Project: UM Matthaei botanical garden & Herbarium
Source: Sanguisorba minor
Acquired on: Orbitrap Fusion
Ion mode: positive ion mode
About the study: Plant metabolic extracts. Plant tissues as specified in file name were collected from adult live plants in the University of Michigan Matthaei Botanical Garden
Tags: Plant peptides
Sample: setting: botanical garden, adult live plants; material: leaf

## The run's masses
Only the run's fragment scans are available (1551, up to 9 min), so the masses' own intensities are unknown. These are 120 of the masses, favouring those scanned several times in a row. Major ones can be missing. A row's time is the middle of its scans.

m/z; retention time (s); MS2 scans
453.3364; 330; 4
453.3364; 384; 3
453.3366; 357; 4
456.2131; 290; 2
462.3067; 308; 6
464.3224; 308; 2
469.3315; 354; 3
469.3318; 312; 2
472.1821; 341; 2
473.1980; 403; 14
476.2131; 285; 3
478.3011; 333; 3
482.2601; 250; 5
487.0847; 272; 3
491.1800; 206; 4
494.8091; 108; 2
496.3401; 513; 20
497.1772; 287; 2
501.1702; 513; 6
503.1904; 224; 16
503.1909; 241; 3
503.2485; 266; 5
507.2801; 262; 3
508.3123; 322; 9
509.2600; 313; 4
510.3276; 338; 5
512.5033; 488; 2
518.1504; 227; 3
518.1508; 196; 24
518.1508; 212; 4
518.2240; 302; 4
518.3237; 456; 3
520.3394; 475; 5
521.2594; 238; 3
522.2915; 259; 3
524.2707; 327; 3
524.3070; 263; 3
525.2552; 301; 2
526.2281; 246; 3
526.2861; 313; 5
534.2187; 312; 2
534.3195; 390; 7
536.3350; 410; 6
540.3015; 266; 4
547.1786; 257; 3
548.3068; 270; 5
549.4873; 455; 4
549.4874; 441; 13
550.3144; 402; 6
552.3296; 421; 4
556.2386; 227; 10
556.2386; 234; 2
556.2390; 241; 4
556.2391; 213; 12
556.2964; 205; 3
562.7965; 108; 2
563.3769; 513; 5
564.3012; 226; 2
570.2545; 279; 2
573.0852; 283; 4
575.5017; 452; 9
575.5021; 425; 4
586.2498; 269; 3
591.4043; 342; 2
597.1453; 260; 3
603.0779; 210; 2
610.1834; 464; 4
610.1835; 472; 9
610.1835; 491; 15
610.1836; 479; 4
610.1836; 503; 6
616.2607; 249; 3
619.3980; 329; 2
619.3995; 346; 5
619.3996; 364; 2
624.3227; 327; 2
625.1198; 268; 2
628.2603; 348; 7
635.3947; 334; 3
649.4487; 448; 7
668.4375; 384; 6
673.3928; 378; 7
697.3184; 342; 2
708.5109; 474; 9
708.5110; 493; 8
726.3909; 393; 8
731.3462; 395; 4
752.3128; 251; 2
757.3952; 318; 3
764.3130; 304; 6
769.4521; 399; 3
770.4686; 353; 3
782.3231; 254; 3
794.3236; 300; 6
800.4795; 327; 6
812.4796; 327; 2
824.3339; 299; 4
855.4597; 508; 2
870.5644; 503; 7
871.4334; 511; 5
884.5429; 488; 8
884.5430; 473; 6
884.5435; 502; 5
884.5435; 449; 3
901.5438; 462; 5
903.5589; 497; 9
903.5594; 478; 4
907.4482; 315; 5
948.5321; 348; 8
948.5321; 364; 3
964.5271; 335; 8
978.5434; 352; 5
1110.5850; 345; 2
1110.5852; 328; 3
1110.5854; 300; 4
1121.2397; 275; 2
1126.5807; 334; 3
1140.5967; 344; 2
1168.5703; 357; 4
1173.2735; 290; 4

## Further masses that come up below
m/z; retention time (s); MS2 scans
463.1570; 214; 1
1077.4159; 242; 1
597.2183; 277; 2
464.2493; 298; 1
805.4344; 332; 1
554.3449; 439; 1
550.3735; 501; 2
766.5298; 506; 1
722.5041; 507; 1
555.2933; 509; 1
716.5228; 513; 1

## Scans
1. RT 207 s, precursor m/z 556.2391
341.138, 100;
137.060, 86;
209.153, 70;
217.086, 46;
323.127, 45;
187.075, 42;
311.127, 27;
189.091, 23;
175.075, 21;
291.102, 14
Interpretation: C26H34O12, [M+NH4]+: olivil 4-O-glucopyranoside or an isomer (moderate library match). COc1cc(CC2(O)COC(c3ccc(OC4OC(CO)C(O)C(O)C4O)c(OC)c3)C2CO)ccc1O.
Annotated peaks: m/z 137.060 C8H9O2+ | m/z 175.075 C11H11O2+ | m/z 187.075 C12H11O2+ | m/z 189.091 C12H13O2+ | m/z 217.086 C13H13O3+ | m/z 291.102 C19H15O3+

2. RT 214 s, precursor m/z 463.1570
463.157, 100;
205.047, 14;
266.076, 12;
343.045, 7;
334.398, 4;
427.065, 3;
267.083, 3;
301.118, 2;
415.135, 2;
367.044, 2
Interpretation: Tentatively COc1cc(C(O)C(CO)Oc2c(OC)cc(C(O)C(O)CO)cc2OC)ccc1O (C21H28O10, [M+Na]+). A better scan would help confirm this.
Candidates for C21H28O10 [M+Na]+, with the chance of each: COc1cc(C(O)C(CO)Oc2c(OC)cc(C(O)C(O)CO)cc2OC)ccc1O 0.58 | not listed 0.42
Annotated peaks: m/z 205.047 C9H10NaO4+ | m/z 266.076 C11H15NaO6+• | m/z 463.157 precursor

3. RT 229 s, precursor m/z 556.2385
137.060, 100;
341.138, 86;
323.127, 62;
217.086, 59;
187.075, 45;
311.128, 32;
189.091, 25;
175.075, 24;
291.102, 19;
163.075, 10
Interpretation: COc1cc(C(O)C2COC(c3ccc(OC4OC(CO)C(O)C(O)C4O)c(OC)c3)C2CO)ccc1O or a close isomer (C26H34O12, [M+NH4]+). Likely class: Lignan glycosides.
Candidates for C26H34O12 [M+NH4]+, with the chance of each: olivil 4-O-glucopyranoside, COc1cc(CC2(O)COC(c3ccc(OC4OC(CO)C(O)C(O)C4O)c(OC)c3)C2CO)ccc1O 0.08 | COc1cc(C(O)C2COC(c3ccc(OC4OC(CO)C(O)C(O)C4O)c(OC)c3)C2CO)ccc1O 0.08 | Olivil 4'-O-glucoside, COc1cc(C2OCC(O)(Cc3ccc(OC4OC(CO)C(O)C(O)C4O)c(OC)c3)C2CO)ccc1O 0.06 | COc1cc2c(cc1O)CC(O)(CO)C(CO)C2c1ccc(OC2OC(CO)C(O)C(O)C2O)c(OC)c1 0.05 | Tanegoside (Not validated), COc1cc(C2OCC(C(OC3OC(CO)C(O)C(O)C3O)c3ccc(O)c(OC)c3)C2CO)ccc1O 0.04 | not listed 0.69
Annotated peaks: m/z 137.060 C8H9O2+ | m/z 163.075 C10H11O2+ | m/z 175.075 C11H11O2+ | m/z 187.075 C12H11O2+ | m/z 189.091 C12H13O2+ | m/z 217.086 C13H13O3+ | m/z 291.102 C19H15O3+

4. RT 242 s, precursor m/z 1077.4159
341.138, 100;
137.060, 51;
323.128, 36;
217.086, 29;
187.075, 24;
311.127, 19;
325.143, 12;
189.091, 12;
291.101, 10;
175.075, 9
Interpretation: Tentatively COc1cc(C(OC2OC(CO)C(O)C(O)C2O)C(CO)Oc2ccc(C=CCO)cc2OC)ccc1O or a related isomer (C26H34O12, [2M+H]+). This ion alone may not settle the call.
Annotated peaks: m/z 137.060 C8H9O2+ | m/z 175.075 C11H11O2+ | m/z 187.075 C12H11O2+ | m/z 189.091 C12H13O2+ | m/z 217.086 C13H13O3+ | m/z 291.101 C19H15O3+ | m/z 311.127 C19H19O4+ | m/z 323.128 C20H19O4+ | m/z 325.143 C20H21O4+ | m/z 341.138 C20H21O5+

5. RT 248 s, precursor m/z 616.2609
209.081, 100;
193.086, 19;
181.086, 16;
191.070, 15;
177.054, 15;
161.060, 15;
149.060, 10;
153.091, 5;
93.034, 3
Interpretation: Tentatively COc1cc(C=CCO)cc(OC)c1OC(CO)C(O)c1cc(OC)c(OC2OC(CO)C(O)C(O)C2O)c(OC)c1 or a related isomer (C28H38O14, [M+NH4]+). Likely class: Lignan glycosides.
Candidates for C28H38O14 [M+NH4]+, with the chance of each: COc1cc(C=CCO)cc(OC)c1OC(CO)C(O)c1cc(OC)c(OC2OC(CO)C(O)C(O)C2O)c(OC)c1 0.11 | COc1cc(C(O)C(COC2OC(CO)C(O)C(O)C2O)Oc2c(OC)cc(C=CCO)cc2OC)cc(OC)c1O 0.09 | COc1cc(C(O)C(CO)Oc2c(OC)cc(C=CCOC3OC(CO)C(O)C(O)C3O)cc2OC)cc(OC)c1O 0.04 | COc1cc(C(O)C(COC2C(O)OC(CO)C(O)C2O)Oc2c(OC)cc(C=CCO)cc2OC)cc(OC)c1O 0.03 | not listed 0.73
Annotated peaks: m/z 149.060 C9H9O2+ | m/z 153.091 C9H13O2+ | m/z 161.060 C10H9O2+ | m/z 177.054 C10H9O3+ | m/z 181.086 C10H13O3+ | m/z 191.070 C11H11O3+ | m/z 193.086 C11H13O3+ | m/z 209.081 C11H13O4+

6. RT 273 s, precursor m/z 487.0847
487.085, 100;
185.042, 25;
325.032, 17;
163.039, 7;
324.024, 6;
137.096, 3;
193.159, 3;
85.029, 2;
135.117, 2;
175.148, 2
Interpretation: Hyperoside, O=c1c(OC2OC(CO)C(O)C(O)C2O)c(-c2ccc(O)c(O)c2)oc2cc(O)cc(O)c12 or a close isomer (C21H20O12, [M+Na]+). Likely class: Flavonoids.
Candidates for C21H20O12 [M+Na]+, with the chance of each: Hyperoside, O=c1c(OC2OC(CO)C(O)C(O)C2O)c(-c2ccc(O)c(O)c2)oc2cc(O)cc(O)c12 0.30 | Isoquercitroside, O=c1c(OC2OC(C(O)CO)C(O)C2O)c(-c2ccc(O)c(O)c2)oc2cc(O)cc(O)c12 0.09 | O=c1c(OC2OC(CO)C(O)C(O)C2O)c(-c2cc(O)cc(O)c2)oc2cc(O)cc(O)c12 0.03 | not listed 0.58
Annotated peaks: m/z 85.029 C4H5O2+ | m/z 135.117 C10H15+ | m/z 137.096 C9H13O+ | m/z 163.039 C9H7O3+ | m/z 185.042 C6H10NaO5+ | m/z 324.024 C15H9NaO7+• | m/z 325.032 C15H10NaO7+ (C6H10O5 lost) | m/z 487.085 precursor

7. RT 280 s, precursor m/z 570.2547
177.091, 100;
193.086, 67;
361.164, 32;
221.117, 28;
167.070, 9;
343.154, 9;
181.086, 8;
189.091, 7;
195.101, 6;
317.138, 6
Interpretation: Tentatively COc1cc(C2Oc3c(OC)cc(CCCO)cc3C2COC2OC(CO)C(O)C(O)C2O)cc(OC)c1O or a related isomer (C27H36O12, [M+NH4]+).
Candidates for C27H36O12 [M+NH4]+, with the chance of each: COc1cc(C2Oc3c(OC)cc(CCCO)cc3C2COC2OC(CO)C(O)C(O)C2O)cc(OC)c1O 0.25 | not listed 0.75
Annotated peaks: m/z 167.070 C9H11O3+ | m/z 177.091 C11H13O2+ | m/z 181.086 C10H13O3+ | m/z 189.091 C12H13O2+ | m/z 193.086 C11H13O3+ | m/z 195.101 C11H15O3+ | m/z 221.117 C13H17O3+ | m/z 317.138 C18H21O5+ | m/z 343.154 C20H23O5+ | m/z 361.164 C20H25O6+

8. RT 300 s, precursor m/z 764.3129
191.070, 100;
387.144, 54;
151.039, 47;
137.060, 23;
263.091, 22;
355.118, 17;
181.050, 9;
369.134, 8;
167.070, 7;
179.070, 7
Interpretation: Tentatively COc1cc(C2OC(c3cc(OC)c(OC(CO)C(O)c4ccc(OC5OC(CO)C(O)C(O)C5O)c(OC)c4)c(OC)c3)C3COCC23)ccc1O or a related isomer (C37H46O16, [M+NH4]+).
Annotated peaks: m/z 137.060 C8H9O2+ | m/z 151.039 C8H7O3+ | m/z 167.070 C9H11O3+ | m/z 179.070 C10H11O3+ | m/z 181.050 C9H9O4+ | m/z 191.070 C11H11O3+ | m/z 263.091 C14H15O5+ | m/z 355.118 C20H19O6+ | m/z 369.134 C21H21O6+ | m/z 387.144 C21H23O7+

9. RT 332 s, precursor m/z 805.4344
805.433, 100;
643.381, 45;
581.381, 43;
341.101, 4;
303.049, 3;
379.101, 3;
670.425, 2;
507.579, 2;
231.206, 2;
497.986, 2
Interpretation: Tentatively CC1(C)CCC2(C(=O)OC3OC(CO)C(O)C(O)C3O)C(O)CC3(C)C(=CCC4C5(C)CCC(OC6OCC(O)C(O)C6O)C(C)(CO)C5CCC43C)C2C1 or a related isomer (C41H66O14, [M+Na]+).
Candidates for C41H66O14 [M+Na]+, with the chance of each: CC1(C)CCC2(C(=O)OC3OC(CO)C(O)C(O)C3O)C(O)CC3(C)C(=CCC4C5(C)CCC(OC6OCC(O)C(O)C6O)C(C)(CO)C5CCC43C)C2C1 0.32 | CC1(C)CCC2(C(=O)OC3OC(CO)C(O)C(O)C3O)C(O)CC3(C)C(=CCC4C5(C)CCCC(C)(OC6OC(CO)C(O)C(O)C6O)C5CCC43C)C2C1 0.14 | Ilekudinoside D, CC1CCC2(C(=O)OC3OC(CO)C(O)C(O)C3O)CCC3(C)C(=CCC4C5(C)CCC(OC6OCC(O)C(O)C6O)C(C)(CO)C5CCC43C)C2C1(C)O 0.07 | not listed 0.47
Annotated peaks: m/z 379.101 C16H20NaO9+ | m/z 581.381 C34H54NaO6+ | m/z 643.381 C35H56NaO9+ (C6H10O5 lost) | m/z 805.433 precursor

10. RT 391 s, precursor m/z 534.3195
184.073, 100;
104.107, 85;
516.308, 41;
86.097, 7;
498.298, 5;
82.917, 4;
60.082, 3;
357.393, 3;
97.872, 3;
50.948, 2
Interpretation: Probably PC 18:2, C26H48NO8P, as [M+H]+.
Annotated peaks: m/z 86.097 C5H12N+ | m/z 104.107 C5H14NO+ | m/z 184.073 C5H15NO4P+ | m/z 498.298 C26H45NO6P+ (2 H2O lost) | m/z 516.308 C26H47NO7P+ (H2O lost)

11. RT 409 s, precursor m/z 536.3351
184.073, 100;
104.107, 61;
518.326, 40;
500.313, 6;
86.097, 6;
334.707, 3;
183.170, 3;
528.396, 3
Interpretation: Tentatively the lipid LPC 18:2;O (C26H50NO8P, [M+H]+).
Annotated peaks: m/z 86.097 C5H12N+ | m/z 104.107 C5H14NO+ | m/z 184.073 C5H15NO4P+ | m/z 500.313 C26H47NO6P+ (2 H2O lost) | m/z 518.326 C26H49NO7P+ (H2O lost)

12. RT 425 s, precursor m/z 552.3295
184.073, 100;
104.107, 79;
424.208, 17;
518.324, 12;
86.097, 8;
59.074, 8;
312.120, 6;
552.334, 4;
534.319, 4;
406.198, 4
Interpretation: Tentatively the lipid LPC 18:2;O2 (C26H50NO9P, [M+H]+).
Annotated peaks: m/z 86.097 C5H12N+ | m/z 104.107 C5H14NO+ | m/z 184.073 C5H15NO4P+ | m/z 312.120 C11H23NO7P+ | m/z 424.208 C18H35NO8P+ (C8H16O lost) | m/z 552.334 precursor

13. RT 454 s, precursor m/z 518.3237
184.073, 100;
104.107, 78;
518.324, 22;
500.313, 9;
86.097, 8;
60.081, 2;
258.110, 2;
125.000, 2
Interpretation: Level 3: LPC 18:3 | C26H48NO7P | [M+H]+. Double-bond position and branching are not determined.
Annotated peaks: m/z 86.097 C5H12N+ | m/z 104.107 C5H14NO+ | m/z 184.073 C5H15NO4P+ | m/z 500.313 C26H47NO6P+ (H2O lost) | m/z 518.324 precursor

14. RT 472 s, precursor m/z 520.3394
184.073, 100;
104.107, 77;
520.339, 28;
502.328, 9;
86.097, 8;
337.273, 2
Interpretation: Fragments are those of a lysophosphatidylcholine. Mass fits LPC 18:2, C26H50NO7P, as [M+H]+.
Annotated peaks: m/z 86.097 C5H12N+ | m/z 104.107 C5H14NO+ | m/z 184.073 C5H15NO4P+ | m/z 502.328 C26H49NO6P+ (H2O lost) | m/z 520.339 precursor

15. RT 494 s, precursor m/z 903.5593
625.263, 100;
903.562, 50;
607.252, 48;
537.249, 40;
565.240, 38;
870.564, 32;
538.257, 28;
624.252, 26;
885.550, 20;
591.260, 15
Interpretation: Tentatively C=Cc1c(C)c2cc3nc(c4c5nc(cc6[nH]c(cc1[nH]2)c(C)c6CC)C(C)=C5C(=O)OC4(O)C(=O)OC)C(CCC(=O)OCC=C(C)CCCC(C)CCCC(C)CCCC(C)C)C3C or a related isomer (C55H74N4O7, [M+H]+).
Annotated peaks: m/z 537.249 C32H33N4O4+ | m/z 538.257 C29H36N3O7+ | m/z 591.260 C35H35N4O5+ | m/z 625.263 C35H37N4O7+ | m/z 885.550 C55H73N4O6+ (H2O lost) | m/z 903.562 precursor

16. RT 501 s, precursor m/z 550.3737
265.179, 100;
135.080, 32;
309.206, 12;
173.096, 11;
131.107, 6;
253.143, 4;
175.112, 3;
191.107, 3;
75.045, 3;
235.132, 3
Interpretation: Tentatively CCCCOCCOCC(O)COc1ccc(C(C)(C)c2ccc(OCC(O)COCCCC)cc2)cc1 (C31H48O7, [M+NH4]+). Likely class: Benzene and substituted derivatives.
Candidates for C31H48O7 [M+NH4]+, with the chance of each: CCCCOCCOCC(O)COc1ccc(C(C)(C)c2ccc(OCC(O)COCCCC)cc2)cc1 0.65 | CC(C)COCCOCC(O)COc1ccc(C(C)(C)c2ccc(OCC(O)COCC(C)C)cc2)cc1 (in silico) 0.03 | not listed 0.32
Annotated peaks: m/z 131.107 C7H15O2+ | m/z 135.080 C9H11O+ | m/z 173.096 C12H13O+ | m/z 265.179 C16H25O3+ | m/z 309.206 C18H29O4+

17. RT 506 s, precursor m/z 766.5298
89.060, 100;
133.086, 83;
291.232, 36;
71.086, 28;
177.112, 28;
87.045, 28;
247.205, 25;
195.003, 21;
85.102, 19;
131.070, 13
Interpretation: Tentatively CCCCCCCCCc1ccc(OCCOCCOCCOCCOCCOCCOCCOCCOCCOCCOCCOCCO)cc1 or a related isomer (C39H72O13, [M+NH4]+).
Candidates for C39H72O13 [M+NH4]+, with the chance of each: CCCCCCCCCc1ccc(OCCOCCOCCOCCOCCOCCOCCOCCOCCOCCOCCOCCO)cc1 0.33 | CCCCCCC(C)(C)c1ccc(OCCOCCOCCOCCOCCOCCOCCOCCOCCOCCOCCOCCO)cc1 0.04 | not listed 0.63
Annotated peaks: m/z 71.086 C5H11+ | m/z 85.102 C6H13+ | m/z 87.045 C4H7O2+ | m/z 89.060 C4H9O2+ | m/z 131.070 C6H11O3+ | m/z 133.086 C6H13O3+ | m/z 177.112 C8H17O4+ | m/z 247.205 C17H27O+ | m/z 291.232 C19H31O2+

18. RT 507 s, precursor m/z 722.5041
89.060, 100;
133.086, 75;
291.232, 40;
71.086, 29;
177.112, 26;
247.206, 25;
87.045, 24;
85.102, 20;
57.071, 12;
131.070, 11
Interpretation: Tentatively CCCCCCCCCc1ccc(OCCOCCOCCOCCOCCOCCOCCOCCOCCOCCOCCO)cc1 or a related isomer (C37H68O12, [M+NH4]+).
Candidates for C37H68O12 [M+NH4]+, with the chance of each: CCCCCCCCCc1ccc(OCCOCCOCCOCCOCCOCCOCCOCCOCCOCCOCCO)cc1 0.37 | CCCCCCC(C)(C)c1ccc(OCCOCCOCCOCCOCCOCCOCCOCCOCCOCCOCCO)cc1 0.11 | CCC(C)CCC(CC)c1ccc(OCCOCCOCCOCCOCCOCCOCCOCCOCCOCCOCCO)cc1 0.06 | not listed 0.46
Annotated peaks: m/z 57.071 C4H9+ | m/z 71.086 C5H11+ | m/z 85.102 C6H13+ | m/z 87.045 C4H7O2+ | m/z 89.060 C4H9O2+ | m/z 131.070 C6H11O3+ | m/z 133.086 C6H13O3+ | m/z 177.112 C8H17O4+ | m/z 247.206 C17H27O+ | m/z 291.232 C19H31O2+

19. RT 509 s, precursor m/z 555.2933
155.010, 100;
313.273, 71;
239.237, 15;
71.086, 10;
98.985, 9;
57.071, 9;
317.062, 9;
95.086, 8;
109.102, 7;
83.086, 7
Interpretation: [M+H-H2O]+ of LPI 16:0, C25H49O12P.
Annotated peaks: m/z 57.071 C4H9+ | m/z 71.086 C5H11+ | m/z 83.086 C6H11+ | m/z 95.086 C7H11+ | m/z 98.985 H4O4P+ | m/z 109.102 C8H13+ | m/z 155.010 C3H8O5P+ | m/z 239.237 C16H31O+ | m/z 313.273 C19H37O3+ | m/z 317.062 C9H18O10P+

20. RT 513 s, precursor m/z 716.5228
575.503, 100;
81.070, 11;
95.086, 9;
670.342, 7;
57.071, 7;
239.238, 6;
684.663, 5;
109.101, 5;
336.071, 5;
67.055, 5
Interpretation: Fragments are those of a phosphatidylethanolamine. Mass fits PE 34:2, C39H74NO8P, as [M+H]+.
Annotated peaks: m/z 57.071 C4H9+ | m/z 67.055 C5H7+ | m/z 81.070 C6H9+ | m/z 95.086 C7H11+ | m/z 109.101 C8H13+ | m/z 239.238 C16H31O+ | m/z 575.503 C37H67O4+ (C2H8NO4P lost)

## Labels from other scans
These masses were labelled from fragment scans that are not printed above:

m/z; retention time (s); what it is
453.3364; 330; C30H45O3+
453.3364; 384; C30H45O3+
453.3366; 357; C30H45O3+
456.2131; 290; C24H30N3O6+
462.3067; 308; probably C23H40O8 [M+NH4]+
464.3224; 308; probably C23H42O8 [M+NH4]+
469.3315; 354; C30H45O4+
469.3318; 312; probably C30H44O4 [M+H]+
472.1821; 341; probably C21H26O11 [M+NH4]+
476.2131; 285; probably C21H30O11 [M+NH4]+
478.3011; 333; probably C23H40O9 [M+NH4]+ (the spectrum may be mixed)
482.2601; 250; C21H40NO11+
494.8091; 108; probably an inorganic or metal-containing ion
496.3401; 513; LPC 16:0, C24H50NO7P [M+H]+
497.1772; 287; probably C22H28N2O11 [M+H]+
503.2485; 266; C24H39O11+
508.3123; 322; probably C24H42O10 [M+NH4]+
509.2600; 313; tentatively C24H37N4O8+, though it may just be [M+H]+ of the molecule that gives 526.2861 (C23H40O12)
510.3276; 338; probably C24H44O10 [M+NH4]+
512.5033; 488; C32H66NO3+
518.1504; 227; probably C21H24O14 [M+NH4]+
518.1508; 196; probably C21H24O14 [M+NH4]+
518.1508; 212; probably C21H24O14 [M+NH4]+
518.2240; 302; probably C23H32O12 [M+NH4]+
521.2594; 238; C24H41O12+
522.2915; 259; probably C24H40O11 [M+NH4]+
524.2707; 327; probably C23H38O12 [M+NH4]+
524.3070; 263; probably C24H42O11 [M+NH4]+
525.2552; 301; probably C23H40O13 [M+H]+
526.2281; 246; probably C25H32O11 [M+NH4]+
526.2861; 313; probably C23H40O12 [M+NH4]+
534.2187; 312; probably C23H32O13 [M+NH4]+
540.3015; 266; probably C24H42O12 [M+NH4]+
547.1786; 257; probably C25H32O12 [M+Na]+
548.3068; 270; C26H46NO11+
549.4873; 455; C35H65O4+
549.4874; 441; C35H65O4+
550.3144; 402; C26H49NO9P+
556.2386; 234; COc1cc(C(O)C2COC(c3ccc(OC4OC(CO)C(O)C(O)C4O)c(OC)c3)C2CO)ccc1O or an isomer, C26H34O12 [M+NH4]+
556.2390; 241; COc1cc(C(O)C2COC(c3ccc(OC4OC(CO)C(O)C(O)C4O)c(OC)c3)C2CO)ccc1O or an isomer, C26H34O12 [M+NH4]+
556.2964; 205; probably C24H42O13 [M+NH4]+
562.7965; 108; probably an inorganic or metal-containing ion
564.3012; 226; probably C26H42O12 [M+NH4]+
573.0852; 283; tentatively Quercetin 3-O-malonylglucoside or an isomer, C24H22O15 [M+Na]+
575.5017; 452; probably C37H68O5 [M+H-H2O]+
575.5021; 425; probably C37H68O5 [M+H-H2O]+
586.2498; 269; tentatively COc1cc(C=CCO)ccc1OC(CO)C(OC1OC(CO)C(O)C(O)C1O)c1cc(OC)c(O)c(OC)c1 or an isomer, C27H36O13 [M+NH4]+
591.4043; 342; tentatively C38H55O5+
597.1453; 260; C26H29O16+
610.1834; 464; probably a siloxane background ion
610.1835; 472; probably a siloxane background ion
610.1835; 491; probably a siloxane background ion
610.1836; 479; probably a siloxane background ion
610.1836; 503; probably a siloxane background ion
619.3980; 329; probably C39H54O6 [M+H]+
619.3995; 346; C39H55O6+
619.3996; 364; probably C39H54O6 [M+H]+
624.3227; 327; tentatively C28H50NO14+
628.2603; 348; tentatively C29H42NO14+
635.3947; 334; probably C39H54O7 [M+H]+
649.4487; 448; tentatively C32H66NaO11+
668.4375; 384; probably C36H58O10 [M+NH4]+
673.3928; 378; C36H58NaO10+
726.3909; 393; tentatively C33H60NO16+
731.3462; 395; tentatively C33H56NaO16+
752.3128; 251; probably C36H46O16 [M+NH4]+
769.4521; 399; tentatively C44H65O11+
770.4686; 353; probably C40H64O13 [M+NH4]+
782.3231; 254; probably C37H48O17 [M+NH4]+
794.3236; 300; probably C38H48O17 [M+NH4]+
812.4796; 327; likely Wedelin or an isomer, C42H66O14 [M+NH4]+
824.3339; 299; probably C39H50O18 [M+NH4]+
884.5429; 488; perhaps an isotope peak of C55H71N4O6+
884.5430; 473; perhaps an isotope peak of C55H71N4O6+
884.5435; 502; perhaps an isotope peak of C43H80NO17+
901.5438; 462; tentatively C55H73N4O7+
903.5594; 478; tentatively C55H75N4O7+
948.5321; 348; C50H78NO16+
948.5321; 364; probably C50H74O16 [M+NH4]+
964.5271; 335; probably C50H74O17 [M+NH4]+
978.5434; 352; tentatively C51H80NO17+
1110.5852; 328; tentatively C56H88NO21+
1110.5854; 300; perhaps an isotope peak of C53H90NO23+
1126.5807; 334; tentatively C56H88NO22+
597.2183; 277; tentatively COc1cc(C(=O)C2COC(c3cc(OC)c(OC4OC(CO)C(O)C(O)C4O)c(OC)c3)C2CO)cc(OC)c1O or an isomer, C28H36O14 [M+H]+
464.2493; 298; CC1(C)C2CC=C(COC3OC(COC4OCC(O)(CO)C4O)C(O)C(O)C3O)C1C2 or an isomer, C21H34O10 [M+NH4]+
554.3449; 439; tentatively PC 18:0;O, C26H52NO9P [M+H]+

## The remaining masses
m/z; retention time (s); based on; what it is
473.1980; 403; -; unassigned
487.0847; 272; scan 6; Hyperoside or an isomer, C21H20O12 [M+Na]+
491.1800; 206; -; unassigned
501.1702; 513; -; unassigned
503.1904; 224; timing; probably [M+H-2H2O]+ of the molecule that gives 556.2386 (C26H34O12)
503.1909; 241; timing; probably [M+H-2H2O]+ of the molecule that gives 556.2390 (C26H34O12)
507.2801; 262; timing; probably [M+H]+ of the molecule that gives 524.3070 (C24H42O11)
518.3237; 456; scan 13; LPC 18:3, C26H48NO7P [M+H]+
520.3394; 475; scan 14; LPC 18:2, C26H50NO7P [M+H]+
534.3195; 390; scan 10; likely PC 18:2, C26H48NO8P [M+H]+
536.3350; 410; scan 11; tentatively LPC 18:2;O, C26H50NO8P [M+H]+
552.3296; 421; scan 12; tentatively LPC 18:2;O2, C26H50NO9P [M+H]+
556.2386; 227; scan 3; COc1cc(C(O)C2COC(c3ccc(OC4OC(CO)C(O)C(O)C4O)c(OC)c3)C2CO)ccc1O or an isomer, C26H34O12 [M+NH4]+
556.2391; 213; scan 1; tentatively olivil 4-O-glucopyranoside or an isomer, C26H34O12 [M+NH4]+
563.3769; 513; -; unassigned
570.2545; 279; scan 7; tentatively COc1cc(C2Oc3c(OC)cc(CCCO)cc3C2COC2OC(CO)C(O)C(O)C2O)cc(OC)c1O or an isomer, C27H36O12 [M+NH4]+
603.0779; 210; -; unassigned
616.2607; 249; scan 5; tentatively COc1cc(C=CCO)cc(OC)c1OC(CO)C(O)c1cc(OC)c(OC2OC(CO)C(O)C(O)C2O)c(OC)c1 or an isomer, C28H38O14 [M+NH4]+
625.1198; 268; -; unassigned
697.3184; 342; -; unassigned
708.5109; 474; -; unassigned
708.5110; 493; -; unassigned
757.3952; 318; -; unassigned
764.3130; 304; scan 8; tentatively COc1cc(C2OC(c3cc(OC)c(OC(CO)C(O)c4ccc(OC5OC(CO)C(O)C(O)C5O)c(OC)c4)c(OC)c3)C3COCC23)ccc1O or an isomer, C37H46O16 [M+NH4]+
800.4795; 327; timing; probably [M+NH4]+ of the molecule that gives 805.4344 (C41H66O14)
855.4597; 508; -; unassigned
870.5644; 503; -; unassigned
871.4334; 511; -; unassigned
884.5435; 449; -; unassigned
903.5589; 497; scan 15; tentatively C=Cc1c(C)c2cc3nc(c4c5nc(cc6[nH]c(cc1[nH]2)c(C)c6CC)C(C)=C5C(=O)OC4(O)C(=O)OC)C(CCC(=O)OCC=C(C)CCCC(C)CCCC(C)CCCC(C)C)C3C or an isomer, C55H74N4O7 [M+H]+
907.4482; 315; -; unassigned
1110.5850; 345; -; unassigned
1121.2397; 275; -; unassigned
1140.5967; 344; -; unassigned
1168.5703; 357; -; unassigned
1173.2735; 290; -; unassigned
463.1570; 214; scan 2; tentatively COc1cc(C(O)C(CO)Oc2c(OC)cc(C(O)C(O)CO)cc2OC)ccc1O, C21H28O10 [M+Na]+
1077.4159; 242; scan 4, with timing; tentatively COc1cc(C(OC2OC(CO)C(O)C(O)C2O)C(CO)Oc2ccc(C=CCO)cc2OC)ccc1O or an isomer, C26H34O12 [2M+H]+, though it may just be [2M+H]+ of the molecule that gives 556.2390 (C26H34O12)
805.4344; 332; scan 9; tentatively CC1(C)CCC2(C(=O)OC3OC(CO)C(O)C(O)C3O)C(O)CC3(C)C(=CCC4C5(C)CCC(OC6OCC(O)C(O)C6O)C(C)(CO)C5CCC43C)C2C1 or an isomer, C41H66O14 [M+Na]+
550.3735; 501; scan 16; tentatively CCCCOCCOCC(O)COc1ccc(C(C)(C)c2ccc(OCC(O)COCCCC)cc2)cc1, C31H48O7 [M+NH4]+, usually a lab contaminant
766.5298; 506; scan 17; tentatively CCCCCCCCCc1ccc(OCCOCCOCCOCCOCCOCCOCCOCCOCCOCCOCCOCCO)cc1 or an isomer, C39H72O13 [M+NH4]+, usually a lab contaminant
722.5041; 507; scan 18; tentatively CCCCCCCCCc1ccc(OCCOCCOCCOCCOCCOCCOCCOCCOCCOCCOCCO)cc1 or an isomer, C37H68O12 [M+NH4]+, usually a lab contaminant
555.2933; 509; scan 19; LPI 16:0, C25H49O12P [M+H-H2O]+
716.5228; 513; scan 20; PE 34:2, C39H74NO8P [M+H]+

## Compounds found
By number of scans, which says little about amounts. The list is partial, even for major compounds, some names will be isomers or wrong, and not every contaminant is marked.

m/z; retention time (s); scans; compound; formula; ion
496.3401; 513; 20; LPC 16:0; C24H50NO7P; [M+H]+
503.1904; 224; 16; COc1cc(C(O)C2COC(c3ccc(OC4OC(CO)C(O)C(O)C4O)c(OC)c3)C2CO)ccc1O or an isomer; C26H34O12; probably [M+H-2H2O]+
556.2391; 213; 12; tentatively olivil 4-O-glucopyranoside or an isomer; C26H34O12; [M+NH4]+
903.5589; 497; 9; tentatively C=Cc1c(C)c2cc3nc(c4c5nc(cc6[nH]c(cc1[nH]2)c(C)c6CC)C(C)=C5C(=O)OC4(O)C(=O)OC)C(CCC(=O)OCC=C(C)CCCC(C)CCCC(C)CCCC(C)C)C3C or an isomer; C55H74N4O7; [M+H]+
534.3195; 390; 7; likely PC 18:2; C26H48NO8P; [M+H]+
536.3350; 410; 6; tentatively LPC 18:2;O; C26H50NO8P; [M+H]+
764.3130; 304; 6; tentatively COc1cc(C2OC(c3cc(OC)c(OC(CO)C(O)c4ccc(OC5OC(CO)C(O)C(O)C5O)c(OC)c4)c(OC)c3)C3COCC23)ccc1O or an isomer; C37H46O16; [M+NH4]+
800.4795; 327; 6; tentatively CC1(C)CCC2(C(=O)OC3OC(CO)C(O)C(O)C3O)C(O)CC3(C)C(=CCC4C5(C)CCC(OC6OCC(O)C(O)C6O)C(C)(CO)C5CCC43C)C2C1 or an isomer; C41H66O14; probably [M+NH4]+
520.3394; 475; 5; LPC 18:2; C26H50NO7P; [M+H]+
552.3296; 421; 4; tentatively LPC 18:2;O2; C26H50NO9P; [M+H]+
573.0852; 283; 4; tentatively Quercetin 3-O-malonylglucoside or an isomer; C24H22O15; [M+Na]+
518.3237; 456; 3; LPC 18:3; C26H48NO7P; [M+H]+
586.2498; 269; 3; tentatively COc1cc(C=CCO)ccc1OC(CO)C(OC1OC(CO)C(O)C(O)C1O)c1cc(OC)c(O)c(OC)c1 or an isomer; C27H36O13; [M+NH4]+
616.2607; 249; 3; tentatively COc1cc(C=CCO)cc(OC)c1OC(CO)C(O)c1cc(OC)c(OC2OC(CO)C(O)C(O)C2O)c(OC)c1 or an isomer; C28H38O14; [M+NH4]+
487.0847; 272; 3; Hyperoside or an isomer; C21H20O12; [M+Na]+
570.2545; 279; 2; tentatively COc1cc(C2Oc3c(OC)cc(CCCO)cc3C2COC2OC(CO)C(O)C(O)C2O)cc(OC)c1O or an isomer; C27H36O12; [M+NH4]+
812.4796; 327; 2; likely Wedelin or an isomer; C42H66O14; [M+NH4]+
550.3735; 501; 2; tentatively CCCCOCCOCC(O)COc1ccc(C(C)(C)c2ccc(OCC(O)COCCCC)cc2)cc1, usually a lab contaminant; C31H48O7; [M+NH4]+
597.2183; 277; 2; tentatively COc1cc(C(=O)C2COC(c3cc(OC)c(OC4OC(CO)C(O)C(O)C4O)c(OC)c3)C2CO)cc(OC)c1O or an isomer; C28H36O14; [M+H]+
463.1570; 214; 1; tentatively COc1cc(C(O)C(CO)Oc2c(OC)cc(C(O)C(O)CO)cc2OC)ccc1O; C21H28O10; [M+Na]+
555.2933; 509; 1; LPI 16:0; C25H49O12P; [M+H-H2O]+
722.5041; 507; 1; tentatively CCCCCCCCCc1ccc(OCCOCCOCCOCCOCCOCCOCCOCCOCCOCCOCCO)cc1 or an isomer, usually a lab contaminant; C37H68O12; [M+NH4]+
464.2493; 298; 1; CC1(C)C2CC=C(COC3OC(COC4OCC(O)(CO)C4O)C(O)C(O)C3O)C1C2 or an isomer; C21H34O10; [M+NH4]+
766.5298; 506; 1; tentatively CCCCCCCCCc1ccc(OCCOCCOCCOCCOCCOCCOCCOCCOCCOCCOCCOCCO)cc1 or an isomer, usually a lab contaminant; C39H72O13; [M+NH4]+
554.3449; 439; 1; tentatively PC 18:0;O; C26H52NO9P; [M+H]+
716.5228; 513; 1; PE 34:2; C39H74NO8P; [M+H]+